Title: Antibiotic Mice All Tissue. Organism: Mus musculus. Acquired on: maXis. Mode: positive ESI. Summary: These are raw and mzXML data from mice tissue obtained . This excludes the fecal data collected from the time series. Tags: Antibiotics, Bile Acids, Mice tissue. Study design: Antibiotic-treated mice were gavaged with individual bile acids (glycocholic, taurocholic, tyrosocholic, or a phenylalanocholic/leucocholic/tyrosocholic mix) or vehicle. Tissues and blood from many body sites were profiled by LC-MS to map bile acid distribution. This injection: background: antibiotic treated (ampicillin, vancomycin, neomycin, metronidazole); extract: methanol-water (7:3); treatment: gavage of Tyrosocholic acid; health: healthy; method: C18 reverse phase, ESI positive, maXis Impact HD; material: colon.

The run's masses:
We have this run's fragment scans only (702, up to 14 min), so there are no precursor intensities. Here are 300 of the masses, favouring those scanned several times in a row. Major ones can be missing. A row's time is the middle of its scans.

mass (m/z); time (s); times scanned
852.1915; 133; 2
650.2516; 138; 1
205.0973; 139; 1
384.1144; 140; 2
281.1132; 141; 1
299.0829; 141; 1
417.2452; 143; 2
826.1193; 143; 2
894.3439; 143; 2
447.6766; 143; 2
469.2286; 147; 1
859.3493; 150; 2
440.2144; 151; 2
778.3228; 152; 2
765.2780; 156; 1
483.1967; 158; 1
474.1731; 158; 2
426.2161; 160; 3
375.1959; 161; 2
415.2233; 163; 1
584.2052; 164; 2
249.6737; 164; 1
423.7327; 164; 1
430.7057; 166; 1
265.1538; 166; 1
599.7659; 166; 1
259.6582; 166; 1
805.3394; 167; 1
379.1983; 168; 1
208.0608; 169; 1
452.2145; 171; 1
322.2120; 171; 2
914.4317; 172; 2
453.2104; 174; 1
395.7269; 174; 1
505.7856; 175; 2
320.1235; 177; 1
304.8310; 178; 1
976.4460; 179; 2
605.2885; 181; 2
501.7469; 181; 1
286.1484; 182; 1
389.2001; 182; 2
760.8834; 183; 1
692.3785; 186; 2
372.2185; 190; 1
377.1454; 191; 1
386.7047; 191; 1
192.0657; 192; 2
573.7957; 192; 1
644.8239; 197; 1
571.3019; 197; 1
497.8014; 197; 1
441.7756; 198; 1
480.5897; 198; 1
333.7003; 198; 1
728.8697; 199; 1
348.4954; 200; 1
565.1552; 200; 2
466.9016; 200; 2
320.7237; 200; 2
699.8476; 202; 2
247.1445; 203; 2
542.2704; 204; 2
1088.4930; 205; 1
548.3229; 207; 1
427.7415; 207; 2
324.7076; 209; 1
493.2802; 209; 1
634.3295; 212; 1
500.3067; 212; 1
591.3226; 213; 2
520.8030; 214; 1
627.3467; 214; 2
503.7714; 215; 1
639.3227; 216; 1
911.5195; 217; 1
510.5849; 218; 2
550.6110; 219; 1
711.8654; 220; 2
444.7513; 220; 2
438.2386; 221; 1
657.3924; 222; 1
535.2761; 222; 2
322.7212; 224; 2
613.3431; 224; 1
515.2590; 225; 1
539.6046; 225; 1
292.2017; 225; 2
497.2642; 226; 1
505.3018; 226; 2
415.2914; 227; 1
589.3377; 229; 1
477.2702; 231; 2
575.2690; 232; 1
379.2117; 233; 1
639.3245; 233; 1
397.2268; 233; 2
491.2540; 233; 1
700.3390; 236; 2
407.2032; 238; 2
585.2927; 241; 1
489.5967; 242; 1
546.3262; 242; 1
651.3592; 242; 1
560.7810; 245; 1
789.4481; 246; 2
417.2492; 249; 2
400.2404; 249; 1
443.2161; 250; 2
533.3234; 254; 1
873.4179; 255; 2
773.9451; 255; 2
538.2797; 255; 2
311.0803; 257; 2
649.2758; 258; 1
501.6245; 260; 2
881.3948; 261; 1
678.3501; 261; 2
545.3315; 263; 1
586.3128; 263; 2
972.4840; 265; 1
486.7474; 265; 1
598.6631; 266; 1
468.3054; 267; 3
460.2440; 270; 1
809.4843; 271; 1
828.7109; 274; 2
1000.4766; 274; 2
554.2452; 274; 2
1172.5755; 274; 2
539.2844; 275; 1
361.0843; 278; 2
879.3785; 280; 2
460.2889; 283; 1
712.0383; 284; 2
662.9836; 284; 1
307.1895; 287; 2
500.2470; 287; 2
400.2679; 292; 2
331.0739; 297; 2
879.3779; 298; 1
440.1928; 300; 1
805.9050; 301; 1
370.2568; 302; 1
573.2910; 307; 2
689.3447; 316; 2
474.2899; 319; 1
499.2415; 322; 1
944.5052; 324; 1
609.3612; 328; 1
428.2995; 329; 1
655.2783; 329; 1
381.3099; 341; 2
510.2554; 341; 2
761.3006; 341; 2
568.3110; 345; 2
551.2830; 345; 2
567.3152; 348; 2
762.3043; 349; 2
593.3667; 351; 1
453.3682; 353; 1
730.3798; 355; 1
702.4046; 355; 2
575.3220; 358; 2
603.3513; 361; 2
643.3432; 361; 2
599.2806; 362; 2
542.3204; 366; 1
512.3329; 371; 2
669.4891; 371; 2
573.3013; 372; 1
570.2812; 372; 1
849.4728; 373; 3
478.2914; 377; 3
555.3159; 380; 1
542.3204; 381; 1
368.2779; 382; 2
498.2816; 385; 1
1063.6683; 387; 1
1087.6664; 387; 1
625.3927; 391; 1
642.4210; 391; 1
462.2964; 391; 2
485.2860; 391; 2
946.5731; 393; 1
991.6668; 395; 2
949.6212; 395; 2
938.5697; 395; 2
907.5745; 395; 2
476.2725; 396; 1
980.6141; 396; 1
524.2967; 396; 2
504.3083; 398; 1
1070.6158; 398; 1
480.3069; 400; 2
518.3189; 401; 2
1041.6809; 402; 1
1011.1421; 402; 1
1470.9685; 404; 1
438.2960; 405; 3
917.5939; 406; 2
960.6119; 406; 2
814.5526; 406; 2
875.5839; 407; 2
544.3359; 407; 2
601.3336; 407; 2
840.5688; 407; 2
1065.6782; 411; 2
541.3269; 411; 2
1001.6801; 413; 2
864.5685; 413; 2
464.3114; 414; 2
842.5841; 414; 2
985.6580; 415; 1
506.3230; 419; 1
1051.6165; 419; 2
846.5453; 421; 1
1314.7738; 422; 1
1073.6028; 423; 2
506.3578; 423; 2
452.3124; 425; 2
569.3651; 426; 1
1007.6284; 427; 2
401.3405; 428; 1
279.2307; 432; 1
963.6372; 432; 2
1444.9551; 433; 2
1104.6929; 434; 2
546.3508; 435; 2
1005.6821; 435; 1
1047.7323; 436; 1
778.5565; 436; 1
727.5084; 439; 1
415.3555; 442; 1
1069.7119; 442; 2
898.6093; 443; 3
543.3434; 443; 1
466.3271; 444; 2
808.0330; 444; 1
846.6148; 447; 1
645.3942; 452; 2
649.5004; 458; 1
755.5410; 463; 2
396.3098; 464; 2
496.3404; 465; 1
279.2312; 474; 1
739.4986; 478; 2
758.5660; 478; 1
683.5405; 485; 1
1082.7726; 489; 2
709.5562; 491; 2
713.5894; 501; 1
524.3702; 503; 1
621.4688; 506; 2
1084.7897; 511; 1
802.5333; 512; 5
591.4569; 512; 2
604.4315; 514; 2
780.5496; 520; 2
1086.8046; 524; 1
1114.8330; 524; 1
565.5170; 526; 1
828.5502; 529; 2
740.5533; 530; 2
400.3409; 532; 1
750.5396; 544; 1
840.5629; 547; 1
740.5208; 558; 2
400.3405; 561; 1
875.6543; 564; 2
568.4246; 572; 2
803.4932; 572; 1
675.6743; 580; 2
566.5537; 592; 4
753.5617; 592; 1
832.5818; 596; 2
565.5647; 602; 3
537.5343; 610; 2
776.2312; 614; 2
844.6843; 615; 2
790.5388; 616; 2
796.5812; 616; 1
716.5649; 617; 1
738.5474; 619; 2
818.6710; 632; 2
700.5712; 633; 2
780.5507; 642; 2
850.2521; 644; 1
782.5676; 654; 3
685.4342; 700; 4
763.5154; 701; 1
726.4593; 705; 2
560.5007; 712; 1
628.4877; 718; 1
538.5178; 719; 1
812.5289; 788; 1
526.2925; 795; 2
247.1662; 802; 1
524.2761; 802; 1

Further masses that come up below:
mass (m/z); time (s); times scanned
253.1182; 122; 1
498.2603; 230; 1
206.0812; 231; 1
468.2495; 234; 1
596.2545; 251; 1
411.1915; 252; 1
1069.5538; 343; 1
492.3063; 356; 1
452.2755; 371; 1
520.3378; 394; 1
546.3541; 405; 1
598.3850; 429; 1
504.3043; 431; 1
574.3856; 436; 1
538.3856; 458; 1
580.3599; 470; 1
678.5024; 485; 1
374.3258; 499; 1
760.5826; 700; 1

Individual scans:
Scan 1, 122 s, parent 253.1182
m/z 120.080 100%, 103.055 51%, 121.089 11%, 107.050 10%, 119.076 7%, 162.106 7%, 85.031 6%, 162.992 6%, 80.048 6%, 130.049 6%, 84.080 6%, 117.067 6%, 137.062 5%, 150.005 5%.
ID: Tentatively H-Phe-Ser-OH, NC(Cc1ccccc1)C(=O)NC(CO)C(=O)O or a related isomer (C12H16N2O4, [M+H]+). Confidence 0.61. Likely class: Carboxylic acids and derivatives.
Annotated peaks:
m/z 80.048 C5H6N+
m/z 84.080 C5H10N+
m/z 103.055 C8H7+
m/z 107.050 C7H7O+
m/z 117.067 C4H9N2O2+
m/z 120.080 C8H10N+
m/z 130.049 C5H8NO3+

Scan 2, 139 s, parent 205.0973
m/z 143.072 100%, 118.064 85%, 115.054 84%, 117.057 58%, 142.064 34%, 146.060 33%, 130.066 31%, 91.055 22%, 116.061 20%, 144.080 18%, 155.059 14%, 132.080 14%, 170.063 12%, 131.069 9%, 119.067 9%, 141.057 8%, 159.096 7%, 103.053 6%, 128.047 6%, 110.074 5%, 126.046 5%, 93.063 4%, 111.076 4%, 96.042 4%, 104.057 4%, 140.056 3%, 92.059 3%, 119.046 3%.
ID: Level 2: Tryptophan | C11H12N2O2 | [M+H]+ | OC(=O)C(N)Cc1c[nH]c2ccccc12. Class: Indoles and derivatives.
Annotated peaks:
m/z 91.055 C7H7+
m/z 103.053 C8H7+
m/z 115.054 C9H7+
m/z 118.064 C8H8N+ from *c1c[nH]c2ccccc12
m/z 130.066 C9H8N+ indolylmethyl (quinolinium)
m/z 132.080 C9H10N+ from *Cc1c[nH]c2ccccc12
m/z 142.064 C10H8N+
m/z 144.080 C10H10N+
m/z 146.060 C9H8NO+
m/z 155.059 C10H7N2+

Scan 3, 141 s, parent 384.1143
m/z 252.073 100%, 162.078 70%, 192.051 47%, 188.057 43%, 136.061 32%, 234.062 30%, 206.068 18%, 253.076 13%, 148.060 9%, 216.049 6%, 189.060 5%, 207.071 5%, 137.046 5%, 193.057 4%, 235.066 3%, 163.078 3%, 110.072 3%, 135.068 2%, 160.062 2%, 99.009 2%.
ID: Putatively S-N6-succinyladenosine (C14H17N5O8, [M+H]+): O=C(O)CC(Nc1ncnc2c1ncn2C1OC(CO)C(O)C1O)C(=O)O. Class: Nucleosides, nucleotides, and analogues > Purine nucleosides.
Annotated peaks:
m/z 148.060 C5H10NO4+
m/z 162.078 C7H8N5+
m/z 206.068 C8H8N5O2+
m/z 252.073 C9H10N5O4+ from *n1cnc2c(NC(CC(=O)O)C(=O)O)ncnc21

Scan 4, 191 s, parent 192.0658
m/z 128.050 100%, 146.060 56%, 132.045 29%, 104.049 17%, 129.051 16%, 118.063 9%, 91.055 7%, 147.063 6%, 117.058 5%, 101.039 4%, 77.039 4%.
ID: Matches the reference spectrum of (2-oxo-2,3-dihydro-1H-indol-3-yl)acetic acid. Formula C10H9NO3, ion [M+H]+, structure O=C(O)CC1C(=O)Nc2ccccc21. Ambiguous: 2-oxo-1,2,3,4-tetrahydroquinoline-4-carboxylic acid (O=C1CC(C(=O)O)c2ccccc2N1) fits too. Compound class: Organoheterocyclic compounds / Indoles and derivatives.
Annotated peaks:
m/z 77.039 C6H5+
m/z 91.055 C7H7+
m/z 101.039 C8H5+
m/z 104.049 C7H6N+
m/z 118.063 C8H8N+
m/z 128.050 C9H6N+
m/z 132.045 C8H6NO+
m/z 146.060 C9H8NO+

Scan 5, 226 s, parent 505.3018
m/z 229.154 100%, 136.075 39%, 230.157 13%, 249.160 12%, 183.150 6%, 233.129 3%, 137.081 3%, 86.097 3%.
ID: Tentatively CCC(C)C(NC(=O)C1CCCN1C(=O)C(NC(=O)C(N)Cc1ccc(O)cc1)C(C)CC)C(=O)O or a related isomer (C26H40N4O6, [M+H]+). Confidence 0.53. Likely class: Polypeptides.
Structure candidates for C26H40N4O6 [M+H]+, most likely first:
CCC(C)C(NC(=O)C1CCCN1C(=O)C(NC(=O)C(N)Cc1ccc(O)cc1)C(C)CC)C(=O)O (0.38)
CCC(C)C(NC(=O)C1CCCN1C(=O)C(CC(C)C)NC(=O)C(N)Cc1ccc(O)cc1)C(=O)O (in silico) (0.03)
CCC(C)C(NC(=O)C(N)Cc1ccc(O)cc1)C(=O)N1CCCC1C(=O)NC(CC(C)C)C(=O)O (in silico) (0.03)
none of these (0.56)
Annotated peaks:
m/z 136.075 C8H10NO+
m/z 183.150 C10H19N2O+
m/z 229.154 C11H21N2O3+
m/z 249.160 C14H21N2O2+

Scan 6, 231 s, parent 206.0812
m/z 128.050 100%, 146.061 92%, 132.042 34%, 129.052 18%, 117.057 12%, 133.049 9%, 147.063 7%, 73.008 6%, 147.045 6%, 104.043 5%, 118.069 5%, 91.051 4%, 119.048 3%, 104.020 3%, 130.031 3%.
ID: [M+H]+ of C11H11NO3; best candidate, uncertain: Methyl oxindole-3-acetate, COC(=O)CC1C(=O)Nc2ccccc21. Confidence 0.67. Likely class: Indoles and derivatives.
Structure candidates for C11H11NO3 [M+H]+, most likely first:
Methyl oxindole-3-acetate, COC(=O)CC1C(=O)Nc2ccccc21 (0.67)
2-(4-oxo-2,3-dihydro-1H-quinolin-2-yl)acetic acid, O=C(O)CC1CC(=O)c2ccccc2N1 (0.04)
none of these (0.29)
Annotated peaks:
m/z 128.050 C9H6N+
m/z 146.061 C9H8NO+
m/z 147.045 C9H7O2+

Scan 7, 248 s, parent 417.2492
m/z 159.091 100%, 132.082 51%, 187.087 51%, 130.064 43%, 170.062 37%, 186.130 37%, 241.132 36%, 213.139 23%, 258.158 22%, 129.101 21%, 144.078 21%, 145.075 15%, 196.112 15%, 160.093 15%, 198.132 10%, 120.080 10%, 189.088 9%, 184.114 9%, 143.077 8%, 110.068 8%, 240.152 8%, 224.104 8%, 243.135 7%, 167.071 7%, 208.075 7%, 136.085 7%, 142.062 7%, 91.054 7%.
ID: Tentatively CC(C)CC(NC(=O)C(NC(=O)C(N)Cc1c[nH]c2ccccc12)C(C)C)C(=O)O or a related isomer (C22H32N4O4, [M+H]+). Confidence 0.52.
Structure candidates for C22H32N4O4 [M+H]+, most likely first:
CC(C)CC(NC(=O)C(NC(=O)C(N)Cc1c[nH]c2ccccc12)C(C)C)C(=O)O (0.24)
CCC(C)C(NC(=O)C(NC(=O)C(N)Cc1c[nH]c2ccccc12)C(C)C)C(=O)O (0.07)
none of these (0.69)
Annotated peaks:
m/z 91.054 C7H7+
m/z 120.080 C8H10N+
m/z 129.101 C6H13N2O+
m/z 130.064 C9H8N+
m/z 132.082 C9H10N+
m/z 142.062 C5H8N3O2+
m/z 145.075 C9H9N2+
m/z 159.091 C10H11N2+
m/z 167.071 C9H11O3+
m/z 187.087 C11H11N2O+
m/z 196.112 C14H14N+
m/z 208.075 C14H10NO+
m/z 213.139 C14H17N2+
m/z 224.104 C10H14N3O3+
m/z 241.132 C15H17N2O+
m/z 258.158 C15H20N3O+

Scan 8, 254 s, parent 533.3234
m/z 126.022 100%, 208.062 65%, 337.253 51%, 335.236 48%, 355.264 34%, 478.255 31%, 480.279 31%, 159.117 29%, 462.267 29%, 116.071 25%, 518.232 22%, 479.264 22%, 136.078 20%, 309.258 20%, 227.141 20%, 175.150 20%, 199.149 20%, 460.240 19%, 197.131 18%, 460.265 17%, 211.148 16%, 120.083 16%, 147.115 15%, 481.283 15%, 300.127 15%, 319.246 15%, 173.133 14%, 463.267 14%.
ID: Likely taurohyocholic acid, CC(CCC(=O)NCCS(=O)(=O)O)C1CCC2C3C(O)C(O)C4CC(O)CCC4(C)C3CCC12C or a close isomer (C26H45NO7S, [M+NH4]+). Confidence 0.74. Likely class: Steroids and steroid derivatives.
Structure candidates for C26H45NO7S [M+NH4]+, most likely first:
taurohyocholic acid, CC(CCC(=O)NCCS(=O)(=O)O)C1CCC2C3C(O)C(O)C4CC(O)CCC4(C)C3CCC12C (0.26)
CC(CCC(=O)NCCS(=O)(=O)O)C1CCC2C3(O)CCC4CC(O)CCC4(C)C3CC(O)C12C (0.11)
CC(CCC(=O)NCCS(=O)(=O)O)C1CCC2C3C(O)CC4CC(O)CCC4(C)C3(O)CCC12C (0.06)
Taurocholic acid, CC(CCC(=O)NCCS(=O)(=O)O)C1CCC2C3C(O)CC4CC(O)CCC4(C)C3CC(O)C12C (0.04)
none of these (0.53)
Annotated peaks:
m/z 116.071 C5H10NO2+
m/z 120.083 C5H14NS+
m/z 126.022 C2H8NO3S+
m/z 136.078 C5H14NOS+
m/z 159.117 C12H15+
m/z 173.133 C13H17+
m/z 175.150 C10H23S+
m/z 197.131 C15H17+
m/z 199.149 C15H19+
m/z 208.062 C7H14NO4S+
m/z 211.148 C16H19+
m/z 227.141 C16H19O+
m/z 300.127 C14H22NO4S+
m/z 460.240 C22H38NO7S+
m/z 462.267 C26H40NO4S+
m/z 480.279 C26H42NO5S+

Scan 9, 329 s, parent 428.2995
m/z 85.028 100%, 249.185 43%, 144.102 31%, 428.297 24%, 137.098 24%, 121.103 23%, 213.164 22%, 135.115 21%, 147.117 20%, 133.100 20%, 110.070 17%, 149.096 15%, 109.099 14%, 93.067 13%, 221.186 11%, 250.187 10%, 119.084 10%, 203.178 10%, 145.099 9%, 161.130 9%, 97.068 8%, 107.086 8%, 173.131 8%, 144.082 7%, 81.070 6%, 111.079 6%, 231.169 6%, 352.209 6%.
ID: acylcarnitine; CAR 16:2;O2; C23H41NO6; [M+H]+.
Annotated peaks:
m/z 81.070 C6H9+
m/z 85.028 C4H5O2+
m/z 107.086 C8H11+
m/z 111.079 C7H11O+
m/z 119.084 C9H11+
m/z 133.100 C10H13+
m/z 135.115 C10H15+
m/z 144.082 C10H10N+
m/z 144.102 C7H14NO2+
m/z 147.117 C11H15+
m/z 149.096 C10H13O+
m/z 173.131 C13H17+
m/z 203.178 C15H23+
m/z 213.164 C16H21+
m/z 249.185 C16H25O2+
m/z 428.297 precursor

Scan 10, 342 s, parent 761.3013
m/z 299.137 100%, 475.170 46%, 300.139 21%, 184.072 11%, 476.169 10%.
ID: Tentatively Bilirubin glucuronide, C=CC1=C(C)C(=Cc2[nH]c(Cc3[nH]c(C=C4NC(=O)C(C)=C4C=C)c(C)c3CCC(=O)O)c(CCC(=O)OC3OC(C(=O)O)C(O)C(O)C3O)c2C)NC1=O or a related isomer (C39H44N4O12, [M+H]+). Confidence 0.52. Likely class: Tetrapyrroles and derivatives.
Structure candidates for C39H44N4O12 [M+H]+, most likely first:
Bilirubin glucuronide, C=CC1=C(C)C(=Cc2[nH]c(Cc3[nH]c(C=C4NC(=O)C(C)=C4C=C)c(C)c3CCC(=O)O)c(CCC(=O)OC3OC(C(=O)O)C(O)C(O)C3O)c2C)NC1=O (0.23)
mono(glucosyluronic acid)bilirubin, C=CC1=C(C)C(=Cc2[nH]c(Cc3[nH]c(C=C4NC(=O)C(C)=C4C=C)c(C)c3CCC(=O)OC3OC(C(=O)O)C(O)C(O)C3O)c(CCC(=O)O)c2C)NC1=O (0.21)
C=CC1=C(C)C(=Cc2[nH]c(Cc3[nH]c(C=C4NC(=O)C(C)=C4C=C)c(C)c3CCC(=O)O)c(CCC(=O)OC3C(O)C(O)OC(C(=O)O)C3O)c2C)NC1=O (0.03)
C=CC1=C(C)C(=Cc2[nH]c(Cc3[nH]c(C=C4NC(=O)C(C)=C4C=C)c(C)c3CCC(=O)O)c(CCC(=O)OC3C(O)OC(C(=O)O)C(O)C3O)c2C)NC1=O (0.03)
none of these (0.50)

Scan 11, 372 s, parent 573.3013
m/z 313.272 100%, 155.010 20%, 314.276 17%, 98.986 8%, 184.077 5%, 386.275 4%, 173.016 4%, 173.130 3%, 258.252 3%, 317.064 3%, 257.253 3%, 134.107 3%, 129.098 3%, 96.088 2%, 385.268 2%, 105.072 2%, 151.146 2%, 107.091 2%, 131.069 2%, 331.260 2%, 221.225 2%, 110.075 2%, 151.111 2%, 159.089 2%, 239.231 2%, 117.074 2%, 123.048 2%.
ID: Tentatively the lipid LPI 16:0 (C25H49O12P, [M+H]+). A better scan would help confirm this. Confidence 0.65.
Annotated peaks:
m/z 155.010 C3H8O5P+
m/z 313.272 C19H37O3+

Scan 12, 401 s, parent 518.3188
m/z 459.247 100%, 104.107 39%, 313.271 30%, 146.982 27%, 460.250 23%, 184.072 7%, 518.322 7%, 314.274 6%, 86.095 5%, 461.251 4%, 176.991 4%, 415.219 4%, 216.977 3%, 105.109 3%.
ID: C24H50NO7P, [M+Na]+: LPC 16:0 or an isomer (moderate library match). Compound class: lysophosphatidylcholine.
Annotated peaks:
m/z 86.095 C5H12N+
m/z 104.107 C5H14NO+
m/z 146.982 C2H5NaO4P+
m/z 176.991 C3H7NaO5P+
m/z 313.271 C19H37O3+
m/z 415.219 C19H37NaO6P+
m/z 459.247 C21H41NaO7P+
m/z 518.322 precursor

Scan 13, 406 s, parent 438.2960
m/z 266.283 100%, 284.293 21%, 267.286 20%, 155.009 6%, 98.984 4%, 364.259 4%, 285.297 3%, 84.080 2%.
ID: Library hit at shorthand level: LPE O-16:1 | C21H44NO6P | [M+H]+. (ether lysophosphatidylethanolamine).
Annotated peaks:
m/z 84.080 C5H10N+
m/z 98.984 H4O4P+
m/z 155.009 C3H8O5P+
m/z 266.283 C18H36N+
m/z 284.293 C18H38NO+
m/z 364.259 C18H39NO4P+

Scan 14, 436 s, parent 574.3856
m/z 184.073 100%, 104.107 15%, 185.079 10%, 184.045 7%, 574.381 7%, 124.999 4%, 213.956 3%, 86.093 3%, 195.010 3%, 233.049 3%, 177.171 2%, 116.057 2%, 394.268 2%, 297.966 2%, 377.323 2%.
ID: LPC 22:3, C30H56NO7P, [M+H]+; lysophosphatidylcholine by its class-specific fragments.
Annotated peaks:
m/z 104.107 C5H14NO+
m/z 184.073 C5H15NO4P+
m/z 574.381 precursor

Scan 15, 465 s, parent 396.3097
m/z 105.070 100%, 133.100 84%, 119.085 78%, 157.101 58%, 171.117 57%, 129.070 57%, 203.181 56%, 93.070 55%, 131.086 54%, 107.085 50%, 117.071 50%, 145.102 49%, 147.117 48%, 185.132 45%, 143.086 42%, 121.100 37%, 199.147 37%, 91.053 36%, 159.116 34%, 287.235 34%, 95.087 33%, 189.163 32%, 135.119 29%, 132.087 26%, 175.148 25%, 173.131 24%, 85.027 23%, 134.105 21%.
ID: Tentatively the lipid MG 20:4 (C23H38O4, [M+NH4]+). Confidence 0.57.
Annotated peaks:
m/z 85.027 C4H5O2+
m/z 91.053 C7H7+
m/z 93.070 C7H9+
m/z 105.070 C8H9+
m/z 107.085 C8H11+
m/z 119.085 C9H11+
m/z 121.100 C9H13+
m/z 129.070 C10H9+
m/z 131.086 C10H11+
m/z 133.100 C10H13+
m/z 143.086 C11H11+
m/z 145.102 C11H13+
m/z 147.117 C11H15+
m/z 157.101 C12H13+
m/z 159.116 C12H15+
m/z 171.117 C13H15+
m/z 173.131 C13H17+
m/z 175.148 C13H19+
m/z 185.132 C14H17+
m/z 189.163 C14H21+
m/z 199.147 C15H19+
m/z 203.181 C15H23+
m/z 287.235 C20H31O+

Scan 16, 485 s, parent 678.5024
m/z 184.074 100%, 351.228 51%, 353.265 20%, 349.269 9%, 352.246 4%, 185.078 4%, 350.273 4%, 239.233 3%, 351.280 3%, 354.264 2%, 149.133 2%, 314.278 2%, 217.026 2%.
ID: Fragments are those of a phosphatidylcholine. Mass fits PC 28:0, C36H72NO8P, as [M+H]+.
Annotated peaks:
m/z 353.265 C21H37O4+

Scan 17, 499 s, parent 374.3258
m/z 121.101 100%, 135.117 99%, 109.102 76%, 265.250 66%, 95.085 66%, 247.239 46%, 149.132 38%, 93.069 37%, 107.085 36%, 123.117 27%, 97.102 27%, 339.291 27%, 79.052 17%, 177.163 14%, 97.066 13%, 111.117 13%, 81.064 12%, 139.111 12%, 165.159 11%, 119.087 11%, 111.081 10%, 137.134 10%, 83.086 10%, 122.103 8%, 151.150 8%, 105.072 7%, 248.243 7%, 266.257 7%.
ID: Probably MG 18:1, C21H40O4, as [M+NH4]+. Confidence 0.82.
Annotated peaks:
m/z 83.086 C6H11+
m/z 93.069 C7H9+
m/z 95.085 C7H11+
m/z 97.066 C6H9O+
m/z 97.102 C7H13+
m/z 107.085 C8H11+
m/z 109.102 C8H13+
m/z 111.081 C7H11O+
m/z 111.117 C8H15+
m/z 121.101 C9H13+
m/z 123.117 C9H15+
m/z 135.117 C10H15+
m/z 139.111 C9H15O+
m/z 149.132 C11H17+
m/z 177.163 C13H21+
m/z 265.250 C18H33O+
m/z 339.291 C21H39O3+

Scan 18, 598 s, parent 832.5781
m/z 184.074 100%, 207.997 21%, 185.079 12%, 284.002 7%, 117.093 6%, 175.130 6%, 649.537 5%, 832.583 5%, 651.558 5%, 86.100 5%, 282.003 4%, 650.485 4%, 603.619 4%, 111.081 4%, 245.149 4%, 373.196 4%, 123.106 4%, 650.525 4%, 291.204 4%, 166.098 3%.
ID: Fragments are those of a phosphatidylcholine. Mass fits PC 40:7, C48H82NO8P, as [M+H]+.
Annotated peaks:
m/z 111.081 C7H11O+
m/z 650.485 C38H69NO5P+
m/z 832.583 precursor

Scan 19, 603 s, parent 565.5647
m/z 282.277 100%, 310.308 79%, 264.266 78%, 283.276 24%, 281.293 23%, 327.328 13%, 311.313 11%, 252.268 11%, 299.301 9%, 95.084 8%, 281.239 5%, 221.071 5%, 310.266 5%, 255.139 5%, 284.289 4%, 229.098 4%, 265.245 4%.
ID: Tentatively N-[2-(hexadecanoylamino)ethyl]octadecanamide, CCCCCCCCCCCCCCCCCC(=O)NCCNC(=O)CCCCCCCCCCCCCCC or a related isomer (C36H72N2O2, [M+H]+). Confidence 0.68.
Annotated peaks:
m/z 252.268 C17H34N+
m/z 264.266 C18H34N+
m/z 281.293 C18H37N2+
m/z 282.277 C18H36NO+
m/z 283.276 C17H35N2O+
m/z 310.308 C20H40NO+
m/z 327.328 C21H43O2+

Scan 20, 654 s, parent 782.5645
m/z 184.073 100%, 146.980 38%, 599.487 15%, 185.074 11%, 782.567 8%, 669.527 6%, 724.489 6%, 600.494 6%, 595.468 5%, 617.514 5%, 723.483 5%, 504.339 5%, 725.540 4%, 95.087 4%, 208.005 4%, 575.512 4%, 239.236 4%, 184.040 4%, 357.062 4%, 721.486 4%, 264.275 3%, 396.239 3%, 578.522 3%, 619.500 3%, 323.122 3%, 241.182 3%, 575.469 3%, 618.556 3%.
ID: Probably PC 36:4, C44H80NO8P, as [M+H]+. Confidence 0.89.
Annotated peaks:
m/z 95.087 C7H11+
m/z 184.073 C5H15NO4P+
m/z 239.236 C16H31O+
m/z 504.339 C26H51NO6P+
m/z 595.468 C32H68O7P+
m/z 724.489 C40H71NO8P+
m/z 725.540 C42H78O7P+
m/z 782.567 precursor

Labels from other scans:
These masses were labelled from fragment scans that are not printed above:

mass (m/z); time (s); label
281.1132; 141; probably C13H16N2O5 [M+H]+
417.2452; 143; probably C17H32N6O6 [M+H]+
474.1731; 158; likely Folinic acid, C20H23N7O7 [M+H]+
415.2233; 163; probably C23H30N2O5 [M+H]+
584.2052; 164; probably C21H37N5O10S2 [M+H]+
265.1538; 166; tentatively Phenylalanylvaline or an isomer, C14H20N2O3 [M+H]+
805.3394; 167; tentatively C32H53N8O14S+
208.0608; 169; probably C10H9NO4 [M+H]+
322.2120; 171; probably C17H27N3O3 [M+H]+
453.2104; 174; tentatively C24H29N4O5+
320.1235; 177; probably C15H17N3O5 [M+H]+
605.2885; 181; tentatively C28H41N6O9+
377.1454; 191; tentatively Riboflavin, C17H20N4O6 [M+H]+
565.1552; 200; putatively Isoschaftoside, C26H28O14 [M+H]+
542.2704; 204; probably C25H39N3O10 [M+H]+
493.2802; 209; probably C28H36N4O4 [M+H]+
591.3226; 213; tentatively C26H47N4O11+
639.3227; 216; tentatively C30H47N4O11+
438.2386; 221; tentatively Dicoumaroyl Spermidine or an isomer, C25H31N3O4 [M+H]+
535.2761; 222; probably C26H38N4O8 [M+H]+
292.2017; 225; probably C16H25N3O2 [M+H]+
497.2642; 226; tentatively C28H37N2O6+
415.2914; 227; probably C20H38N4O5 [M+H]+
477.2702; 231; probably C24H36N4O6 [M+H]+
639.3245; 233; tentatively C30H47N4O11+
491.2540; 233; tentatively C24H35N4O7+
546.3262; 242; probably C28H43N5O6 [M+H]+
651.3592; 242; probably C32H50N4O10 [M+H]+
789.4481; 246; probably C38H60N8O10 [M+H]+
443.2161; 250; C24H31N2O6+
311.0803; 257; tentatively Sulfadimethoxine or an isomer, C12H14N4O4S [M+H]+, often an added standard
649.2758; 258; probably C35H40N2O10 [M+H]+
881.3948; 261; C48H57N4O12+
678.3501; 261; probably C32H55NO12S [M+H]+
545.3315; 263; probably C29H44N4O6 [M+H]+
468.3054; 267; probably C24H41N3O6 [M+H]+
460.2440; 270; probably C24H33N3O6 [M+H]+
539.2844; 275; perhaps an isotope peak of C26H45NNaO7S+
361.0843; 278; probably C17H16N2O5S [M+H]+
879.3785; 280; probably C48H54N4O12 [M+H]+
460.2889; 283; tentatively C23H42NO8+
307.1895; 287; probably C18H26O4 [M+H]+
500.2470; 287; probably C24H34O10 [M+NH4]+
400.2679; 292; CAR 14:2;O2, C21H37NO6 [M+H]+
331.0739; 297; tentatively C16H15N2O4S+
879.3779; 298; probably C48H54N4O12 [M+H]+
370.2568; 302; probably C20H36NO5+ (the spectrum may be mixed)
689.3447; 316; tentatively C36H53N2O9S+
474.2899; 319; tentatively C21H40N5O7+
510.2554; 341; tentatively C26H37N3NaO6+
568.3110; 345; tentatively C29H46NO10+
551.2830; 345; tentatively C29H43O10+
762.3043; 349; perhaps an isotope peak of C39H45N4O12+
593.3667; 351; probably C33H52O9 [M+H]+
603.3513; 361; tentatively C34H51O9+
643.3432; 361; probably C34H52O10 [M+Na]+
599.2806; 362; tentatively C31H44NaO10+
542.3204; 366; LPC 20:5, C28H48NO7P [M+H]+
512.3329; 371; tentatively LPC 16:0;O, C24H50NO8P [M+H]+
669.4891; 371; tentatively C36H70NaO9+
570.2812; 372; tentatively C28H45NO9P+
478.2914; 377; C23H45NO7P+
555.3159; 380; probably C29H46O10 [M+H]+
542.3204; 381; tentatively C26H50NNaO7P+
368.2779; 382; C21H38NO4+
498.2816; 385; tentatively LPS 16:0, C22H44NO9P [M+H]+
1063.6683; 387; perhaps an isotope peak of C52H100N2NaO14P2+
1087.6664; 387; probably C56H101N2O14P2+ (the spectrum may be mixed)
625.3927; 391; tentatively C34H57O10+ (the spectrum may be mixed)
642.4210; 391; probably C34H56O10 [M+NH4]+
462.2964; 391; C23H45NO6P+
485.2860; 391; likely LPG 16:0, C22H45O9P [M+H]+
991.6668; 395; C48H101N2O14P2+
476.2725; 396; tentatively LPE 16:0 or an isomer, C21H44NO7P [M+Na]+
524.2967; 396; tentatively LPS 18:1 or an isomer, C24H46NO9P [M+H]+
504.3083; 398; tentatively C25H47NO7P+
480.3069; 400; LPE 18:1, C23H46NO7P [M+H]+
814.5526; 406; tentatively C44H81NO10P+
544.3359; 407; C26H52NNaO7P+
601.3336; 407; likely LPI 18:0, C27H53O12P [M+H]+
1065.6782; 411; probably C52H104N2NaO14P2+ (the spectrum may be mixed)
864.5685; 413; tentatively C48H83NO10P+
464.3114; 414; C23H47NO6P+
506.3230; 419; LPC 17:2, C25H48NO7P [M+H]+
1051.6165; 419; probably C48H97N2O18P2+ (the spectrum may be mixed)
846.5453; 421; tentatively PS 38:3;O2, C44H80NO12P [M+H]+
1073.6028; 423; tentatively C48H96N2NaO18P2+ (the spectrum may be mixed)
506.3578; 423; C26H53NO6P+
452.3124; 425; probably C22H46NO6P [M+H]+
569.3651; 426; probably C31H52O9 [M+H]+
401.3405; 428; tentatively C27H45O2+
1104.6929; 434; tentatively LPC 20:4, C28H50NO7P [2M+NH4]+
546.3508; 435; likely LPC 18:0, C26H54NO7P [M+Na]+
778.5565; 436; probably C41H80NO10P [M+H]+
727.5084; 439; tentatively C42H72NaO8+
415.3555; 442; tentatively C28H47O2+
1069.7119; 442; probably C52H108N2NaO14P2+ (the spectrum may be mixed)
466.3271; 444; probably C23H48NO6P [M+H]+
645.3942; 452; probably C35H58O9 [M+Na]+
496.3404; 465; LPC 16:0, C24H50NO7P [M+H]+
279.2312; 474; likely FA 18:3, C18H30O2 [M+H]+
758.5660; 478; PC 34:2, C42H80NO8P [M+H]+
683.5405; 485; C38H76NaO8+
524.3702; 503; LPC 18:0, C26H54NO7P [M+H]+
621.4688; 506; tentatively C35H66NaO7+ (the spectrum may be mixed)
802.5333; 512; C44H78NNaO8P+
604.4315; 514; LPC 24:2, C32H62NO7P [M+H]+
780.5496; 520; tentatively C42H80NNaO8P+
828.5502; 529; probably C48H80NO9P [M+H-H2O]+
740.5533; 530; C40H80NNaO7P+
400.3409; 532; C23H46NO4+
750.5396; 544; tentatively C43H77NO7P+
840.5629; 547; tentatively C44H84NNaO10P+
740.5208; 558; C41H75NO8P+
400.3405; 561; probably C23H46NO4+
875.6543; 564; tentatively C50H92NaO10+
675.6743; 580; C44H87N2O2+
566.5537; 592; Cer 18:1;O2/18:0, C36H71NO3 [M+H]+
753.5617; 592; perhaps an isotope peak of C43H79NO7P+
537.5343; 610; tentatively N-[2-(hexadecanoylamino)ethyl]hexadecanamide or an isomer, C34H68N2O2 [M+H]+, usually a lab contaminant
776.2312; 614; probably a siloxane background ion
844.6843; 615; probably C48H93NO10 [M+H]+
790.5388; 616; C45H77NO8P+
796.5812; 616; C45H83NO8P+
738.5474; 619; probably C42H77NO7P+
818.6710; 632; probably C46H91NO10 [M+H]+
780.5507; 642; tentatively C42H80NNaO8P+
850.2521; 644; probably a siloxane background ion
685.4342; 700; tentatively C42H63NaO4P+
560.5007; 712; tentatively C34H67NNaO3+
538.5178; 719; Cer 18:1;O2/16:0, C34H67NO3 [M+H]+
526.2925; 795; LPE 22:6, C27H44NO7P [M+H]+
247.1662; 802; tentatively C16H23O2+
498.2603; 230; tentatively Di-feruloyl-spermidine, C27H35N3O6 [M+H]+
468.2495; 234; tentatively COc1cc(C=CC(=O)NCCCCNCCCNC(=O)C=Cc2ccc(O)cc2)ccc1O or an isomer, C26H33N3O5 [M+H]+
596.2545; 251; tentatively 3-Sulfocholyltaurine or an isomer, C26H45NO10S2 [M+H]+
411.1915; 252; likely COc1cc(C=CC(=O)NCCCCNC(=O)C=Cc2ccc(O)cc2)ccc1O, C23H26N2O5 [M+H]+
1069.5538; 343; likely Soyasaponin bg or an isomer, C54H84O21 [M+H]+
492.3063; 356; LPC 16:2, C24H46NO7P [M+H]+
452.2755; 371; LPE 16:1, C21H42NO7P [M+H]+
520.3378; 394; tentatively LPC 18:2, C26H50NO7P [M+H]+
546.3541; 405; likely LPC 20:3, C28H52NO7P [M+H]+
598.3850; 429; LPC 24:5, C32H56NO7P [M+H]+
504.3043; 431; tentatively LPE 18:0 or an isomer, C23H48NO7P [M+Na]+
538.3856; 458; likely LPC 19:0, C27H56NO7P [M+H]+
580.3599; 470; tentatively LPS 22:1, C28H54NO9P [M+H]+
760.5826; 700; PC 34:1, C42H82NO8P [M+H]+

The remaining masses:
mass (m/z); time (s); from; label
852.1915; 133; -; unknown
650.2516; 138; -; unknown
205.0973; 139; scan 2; putatively Tryptophan, C11H12N2O2 [M+H]+
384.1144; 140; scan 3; putatively S-N6-succinyladenosine, C14H17N5O8 [M+H]+
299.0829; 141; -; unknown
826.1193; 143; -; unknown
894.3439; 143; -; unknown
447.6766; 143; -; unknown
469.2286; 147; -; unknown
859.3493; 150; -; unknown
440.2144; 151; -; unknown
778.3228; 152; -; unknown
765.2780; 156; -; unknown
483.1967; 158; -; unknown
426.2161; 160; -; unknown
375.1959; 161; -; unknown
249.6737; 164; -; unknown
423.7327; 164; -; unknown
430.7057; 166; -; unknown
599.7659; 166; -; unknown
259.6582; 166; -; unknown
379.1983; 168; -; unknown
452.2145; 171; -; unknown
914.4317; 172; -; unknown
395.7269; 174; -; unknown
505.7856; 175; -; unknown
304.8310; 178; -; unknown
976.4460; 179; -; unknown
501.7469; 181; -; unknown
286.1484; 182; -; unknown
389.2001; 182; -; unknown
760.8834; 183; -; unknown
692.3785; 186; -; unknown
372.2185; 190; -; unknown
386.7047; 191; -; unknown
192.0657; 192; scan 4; putatively (2-oxo-2,3-dihydro-1H-indol-3-yl)acetic acid or an isomer, C10H9NO3 [M+H]+
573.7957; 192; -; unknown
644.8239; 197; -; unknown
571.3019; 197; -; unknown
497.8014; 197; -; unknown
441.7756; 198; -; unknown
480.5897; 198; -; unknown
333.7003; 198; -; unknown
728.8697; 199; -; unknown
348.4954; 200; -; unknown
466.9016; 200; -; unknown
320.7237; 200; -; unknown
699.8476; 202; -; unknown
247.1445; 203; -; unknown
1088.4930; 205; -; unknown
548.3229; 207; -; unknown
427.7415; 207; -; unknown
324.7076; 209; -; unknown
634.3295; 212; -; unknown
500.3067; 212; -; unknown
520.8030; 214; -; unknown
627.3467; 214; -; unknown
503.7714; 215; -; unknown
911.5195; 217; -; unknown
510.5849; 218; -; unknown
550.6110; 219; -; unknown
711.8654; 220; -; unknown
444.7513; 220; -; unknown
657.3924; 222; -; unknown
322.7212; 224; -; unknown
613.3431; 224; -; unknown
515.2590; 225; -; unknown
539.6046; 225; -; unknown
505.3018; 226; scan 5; tentatively CCC(C)C(NC(=O)C1CCCN1C(=O)C(NC(=O)C(N)Cc1ccc(O)cc1)C(C)CC)C(=O)O or an isomer, C26H40N4O6 [M+H]+
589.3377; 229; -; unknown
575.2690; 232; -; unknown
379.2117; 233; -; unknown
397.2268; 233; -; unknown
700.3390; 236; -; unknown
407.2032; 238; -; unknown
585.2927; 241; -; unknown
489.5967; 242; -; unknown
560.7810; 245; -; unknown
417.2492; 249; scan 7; tentatively CC(C)CC(NC(=O)C(NC(=O)C(N)Cc1c[nH]c2ccccc12)C(C)C)C(=O)O or an isomer, C22H32N4O4 [M+H]+
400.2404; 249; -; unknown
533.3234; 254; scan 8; likely taurohyocholic acid or an isomer, C26H45NO7S [M+NH4]+
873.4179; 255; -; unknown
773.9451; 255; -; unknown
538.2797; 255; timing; probably [M+Na]+ of the molecule that gives 533.3234 (likely taurohyocholic acid or an isomer)
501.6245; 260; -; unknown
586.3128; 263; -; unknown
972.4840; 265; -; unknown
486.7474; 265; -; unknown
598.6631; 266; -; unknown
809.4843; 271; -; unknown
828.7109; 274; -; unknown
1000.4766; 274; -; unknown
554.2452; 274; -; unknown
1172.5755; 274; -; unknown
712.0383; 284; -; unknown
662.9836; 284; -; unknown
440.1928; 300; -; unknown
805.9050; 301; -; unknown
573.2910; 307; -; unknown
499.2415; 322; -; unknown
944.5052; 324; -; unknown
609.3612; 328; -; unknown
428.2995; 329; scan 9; CAR 16:2;O2, C23H41NO6 [M+H]+
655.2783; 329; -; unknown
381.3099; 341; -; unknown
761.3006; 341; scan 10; tentatively Bilirubin glucuronide or an isomer, C39H44N4O12 [M+H]+
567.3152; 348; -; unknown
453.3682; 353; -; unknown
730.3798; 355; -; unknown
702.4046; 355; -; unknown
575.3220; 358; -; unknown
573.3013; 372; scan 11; tentatively LPI 16:0, C25H49O12P [M+H]+
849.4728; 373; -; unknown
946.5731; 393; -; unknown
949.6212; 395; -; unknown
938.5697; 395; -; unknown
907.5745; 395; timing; probably [2M+H]+ of the molecule that gives 476.2725 (tentatively LPE 16:0 or an isomer)
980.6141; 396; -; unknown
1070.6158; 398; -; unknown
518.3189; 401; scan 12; tentatively LPC 16:0 or an isomer, C24H50NO7P [M+Na]+
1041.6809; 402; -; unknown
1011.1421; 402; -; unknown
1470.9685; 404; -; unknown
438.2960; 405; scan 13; putatively LPE O-16:1, C21H44NO6P [M+H]+
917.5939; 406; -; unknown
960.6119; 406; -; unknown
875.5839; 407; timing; probably [2M+H]+ of the molecule that gives 438.2960 (putatively LPE O-16:1)
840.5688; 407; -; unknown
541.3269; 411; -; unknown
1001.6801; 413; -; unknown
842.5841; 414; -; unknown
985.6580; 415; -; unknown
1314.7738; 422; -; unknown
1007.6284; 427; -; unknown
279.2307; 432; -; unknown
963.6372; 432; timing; probably [2M+H]+ of the molecule that gives 504.3043 (tentatively LPE 18:0 or an isomer)
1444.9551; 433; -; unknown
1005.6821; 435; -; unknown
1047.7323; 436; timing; probably [2M+H]+ of the molecule that gives 546.3508 (likely LPC 18:0)
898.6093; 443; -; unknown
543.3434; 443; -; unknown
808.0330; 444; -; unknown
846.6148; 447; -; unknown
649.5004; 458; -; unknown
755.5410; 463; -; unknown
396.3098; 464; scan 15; tentatively MG 20:4, C23H38O4 [M+NH4]+
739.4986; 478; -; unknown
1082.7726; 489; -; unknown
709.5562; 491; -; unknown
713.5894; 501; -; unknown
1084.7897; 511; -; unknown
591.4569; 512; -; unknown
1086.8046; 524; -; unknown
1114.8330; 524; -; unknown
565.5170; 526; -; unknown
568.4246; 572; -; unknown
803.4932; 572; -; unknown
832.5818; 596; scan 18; PC 40:7, C48H82NO8P [M+H]+
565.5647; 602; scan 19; tentatively N-[2-(hexadecanoylamino)ethyl]octadecanamide or an isomer, C36H72N2O2 [M+H]+, usually a lab contaminant
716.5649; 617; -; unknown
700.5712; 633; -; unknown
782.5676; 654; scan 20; likely PC 36:4, C44H80NO8P [M+H]+
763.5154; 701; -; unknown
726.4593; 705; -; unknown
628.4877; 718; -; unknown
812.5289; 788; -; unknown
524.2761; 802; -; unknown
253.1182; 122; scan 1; tentatively H-Phe-Ser-OH or an isomer, C12H16N2O4 [M+H]+
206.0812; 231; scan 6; tentatively Methyl oxindole-3-acetate, C11H11NO3 [M+H]+
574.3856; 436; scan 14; LPC 22:3, C30H56NO7P [M+H]+
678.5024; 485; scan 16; PC 28:0, C36H72NO8P [M+H]+
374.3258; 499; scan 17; likely MG 18:1, C21H40O4 [M+NH4]+

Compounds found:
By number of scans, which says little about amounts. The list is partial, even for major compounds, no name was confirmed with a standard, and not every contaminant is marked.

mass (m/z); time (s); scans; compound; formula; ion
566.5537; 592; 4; Cer 18:1;O2/18:0; C36H71NO3; [M+H]+
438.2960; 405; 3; putatively LPE O-16:1; C21H44NO6P; [M+H]+
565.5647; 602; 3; tentatively N-[2-(hexadecanoylamino)ethyl]octadecanamide or an isomer, usually a lab contaminant; C36H72N2O2; [M+H]+
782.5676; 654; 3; likely PC 36:4; C44H80NO8P; [M+H]+
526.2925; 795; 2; LPE 22:6; C27H44NO7P; [M+H]+
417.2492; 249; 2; tentatively CC(C)CC(NC(=O)C(NC(=O)C(N)Cc1c[nH]c2ccccc12)C(C)C)C(=O)O or an isomer; C22H32N4O4; [M+H]+
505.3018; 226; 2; tentatively CCC(C)C(NC(=O)C1CCCN1C(=O)C(NC(=O)C(N)Cc1ccc(O)cc1)C(C)CC)C(=O)O or an isomer; C26H40N4O6; [M+H]+
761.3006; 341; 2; tentatively Bilirubin glucuronide or an isomer; C39H44N4O12; [M+H]+
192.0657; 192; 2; putatively (2-oxo-2,3-dihydro-1H-indol-3-yl)acetic acid or an isomer; C10H9NO3; [M+H]+
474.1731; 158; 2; likely Folinic acid; C20H23N7O7; [M+H]+
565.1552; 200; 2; putatively Isoschaftoside; C26H28O14; [M+H]+
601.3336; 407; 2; likely LPI 18:0; C27H53O12P; [M+H]+
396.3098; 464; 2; tentatively MG 20:4; C23H38O4; [M+NH4]+
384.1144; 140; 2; putatively S-N6-succinyladenosine; C14H17N5O8; [M+H]+
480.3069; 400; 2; LPE 18:1; C23H46NO7P; [M+H]+
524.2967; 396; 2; tentatively LPS 18:1 or an isomer; C24H46NO9P; [M+H]+
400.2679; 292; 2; CAR 14:2;O2; C21H37NO6; [M+H]+
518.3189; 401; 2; tentatively LPC 16:0 or an isomer; C24H50NO7P; [M+Na]+
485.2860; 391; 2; likely LPG 16:0; C22H45O9P; [M+H]+
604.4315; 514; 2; LPC 24:2; C32H62NO7P; [M+H]+
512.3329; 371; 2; tentatively LPC 16:0;O; C24H50NO8P; [M+H]+
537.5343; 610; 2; tentatively N-[2-(hexadecanoylamino)ethyl]hexadecanamide or an isomer, usually a lab contaminant; C34H68N2O2; [M+H]+
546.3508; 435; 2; likely LPC 18:0; C26H54NO7P; [M+Na]+
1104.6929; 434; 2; tentatively LPC 20:4; C28H50NO7P; [2M+NH4]+
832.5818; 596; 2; PC 40:7; C48H82NO8P; [M+H]+
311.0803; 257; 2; tentatively Sulfadimethoxine or an isomer, often an added standard; C12H14N4O4S; [M+H]+
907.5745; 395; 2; tentatively LPE 16:0 or an isomer; C21H44NO7P; probably [2M+H]+
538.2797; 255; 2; likely taurohyocholic acid or an isomer; C26H45NO7S; probably [M+Na]+
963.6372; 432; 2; tentatively LPE 18:0 or an isomer; C23H48NO7P; probably [2M+H]+
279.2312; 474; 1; likely FA 18:3; C18H30O2; [M+H]+
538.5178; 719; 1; Cer 18:1;O2/16:0; C34H67NO3; [M+H]+
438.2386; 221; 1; tentatively Dicoumaroyl Spermidine or an isomer; C25H31N3O4; [M+H]+
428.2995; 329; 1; CAR 16:2;O2; C23H41NO6; [M+H]+
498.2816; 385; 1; tentatively LPS 16:0; C22H44NO9P; [M+H]+
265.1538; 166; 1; tentatively Phenylalanylvaline or an isomer; C14H20N2O3; [M+H]+
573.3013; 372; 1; tentatively LPI 16:0; C25H49O12P; [M+H]+
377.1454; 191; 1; tentatively Riboflavin; C17H20N4O6; [M+H]+
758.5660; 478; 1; PC 34:2; C42H80NO8P; [M+H]+
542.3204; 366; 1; LPC 20:5; C28H48NO7P; [M+H]+
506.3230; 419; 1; LPC 17:2; C25H48NO7P; [M+H]+
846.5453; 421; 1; tentatively PS 38:3;O2; C44H80NO12P; [M+H]+
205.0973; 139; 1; putatively Tryptophan; C11H12N2O2; [M+H]+
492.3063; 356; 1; LPC 16:2; C24H46NO7P; [M+H]+
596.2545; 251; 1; tentatively 3-Sulfocholyltaurine or an isomer; C26H45NO10S2; [M+H]+
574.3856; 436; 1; LPC 22:3; C30H56NO7P; [M+H]+
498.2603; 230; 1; tentatively Di-feruloyl-spermidine; C27H35N3O6; [M+H]+
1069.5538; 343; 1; likely Soyasaponin bg or an isomer; C54H84O21; [M+H]+
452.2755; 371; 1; LPE 16:1; C21H42NO7P; [M+H]+
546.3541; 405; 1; likely LPC 20:3; C28H52NO7P; [M+H]+
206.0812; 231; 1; tentatively Methyl oxindole-3-acetate; C11H11NO3; [M+H]+
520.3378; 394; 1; tentatively LPC 18:2; C26H50NO7P; [M+H]+
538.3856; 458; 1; likely LPC 19:0; C27H56NO7P; [M+H]+
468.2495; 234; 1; tentatively COc1cc(C=CC(=O)NCCCCNCCCNC(=O)C=Cc2ccc(O)cc2)ccc1O or an isomer; C26H33N3O5; [M+H]+
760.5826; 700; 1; PC 34:1; C42H82NO8P; [M+H]+
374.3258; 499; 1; likely MG 18:1; C21H40O4; [M+NH4]+
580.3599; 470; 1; tentatively LPS 22:1; C28H54NO9P; [M+H]+
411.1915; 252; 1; likely COc1cc(C=CC(=O)NCCCCNC(=O)C=Cc2ccc(O)cc2)ccc1O; C23H26N2O5; [M+H]+
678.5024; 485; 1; PC 28:0; C36H72NO8P; [M+H]+
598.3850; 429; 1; LPC 24:5; C32H56NO7P; [M+H]+
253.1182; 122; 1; tentatively H-Phe-Ser-OH or an isomer; C12H16N2O4; [M+H]+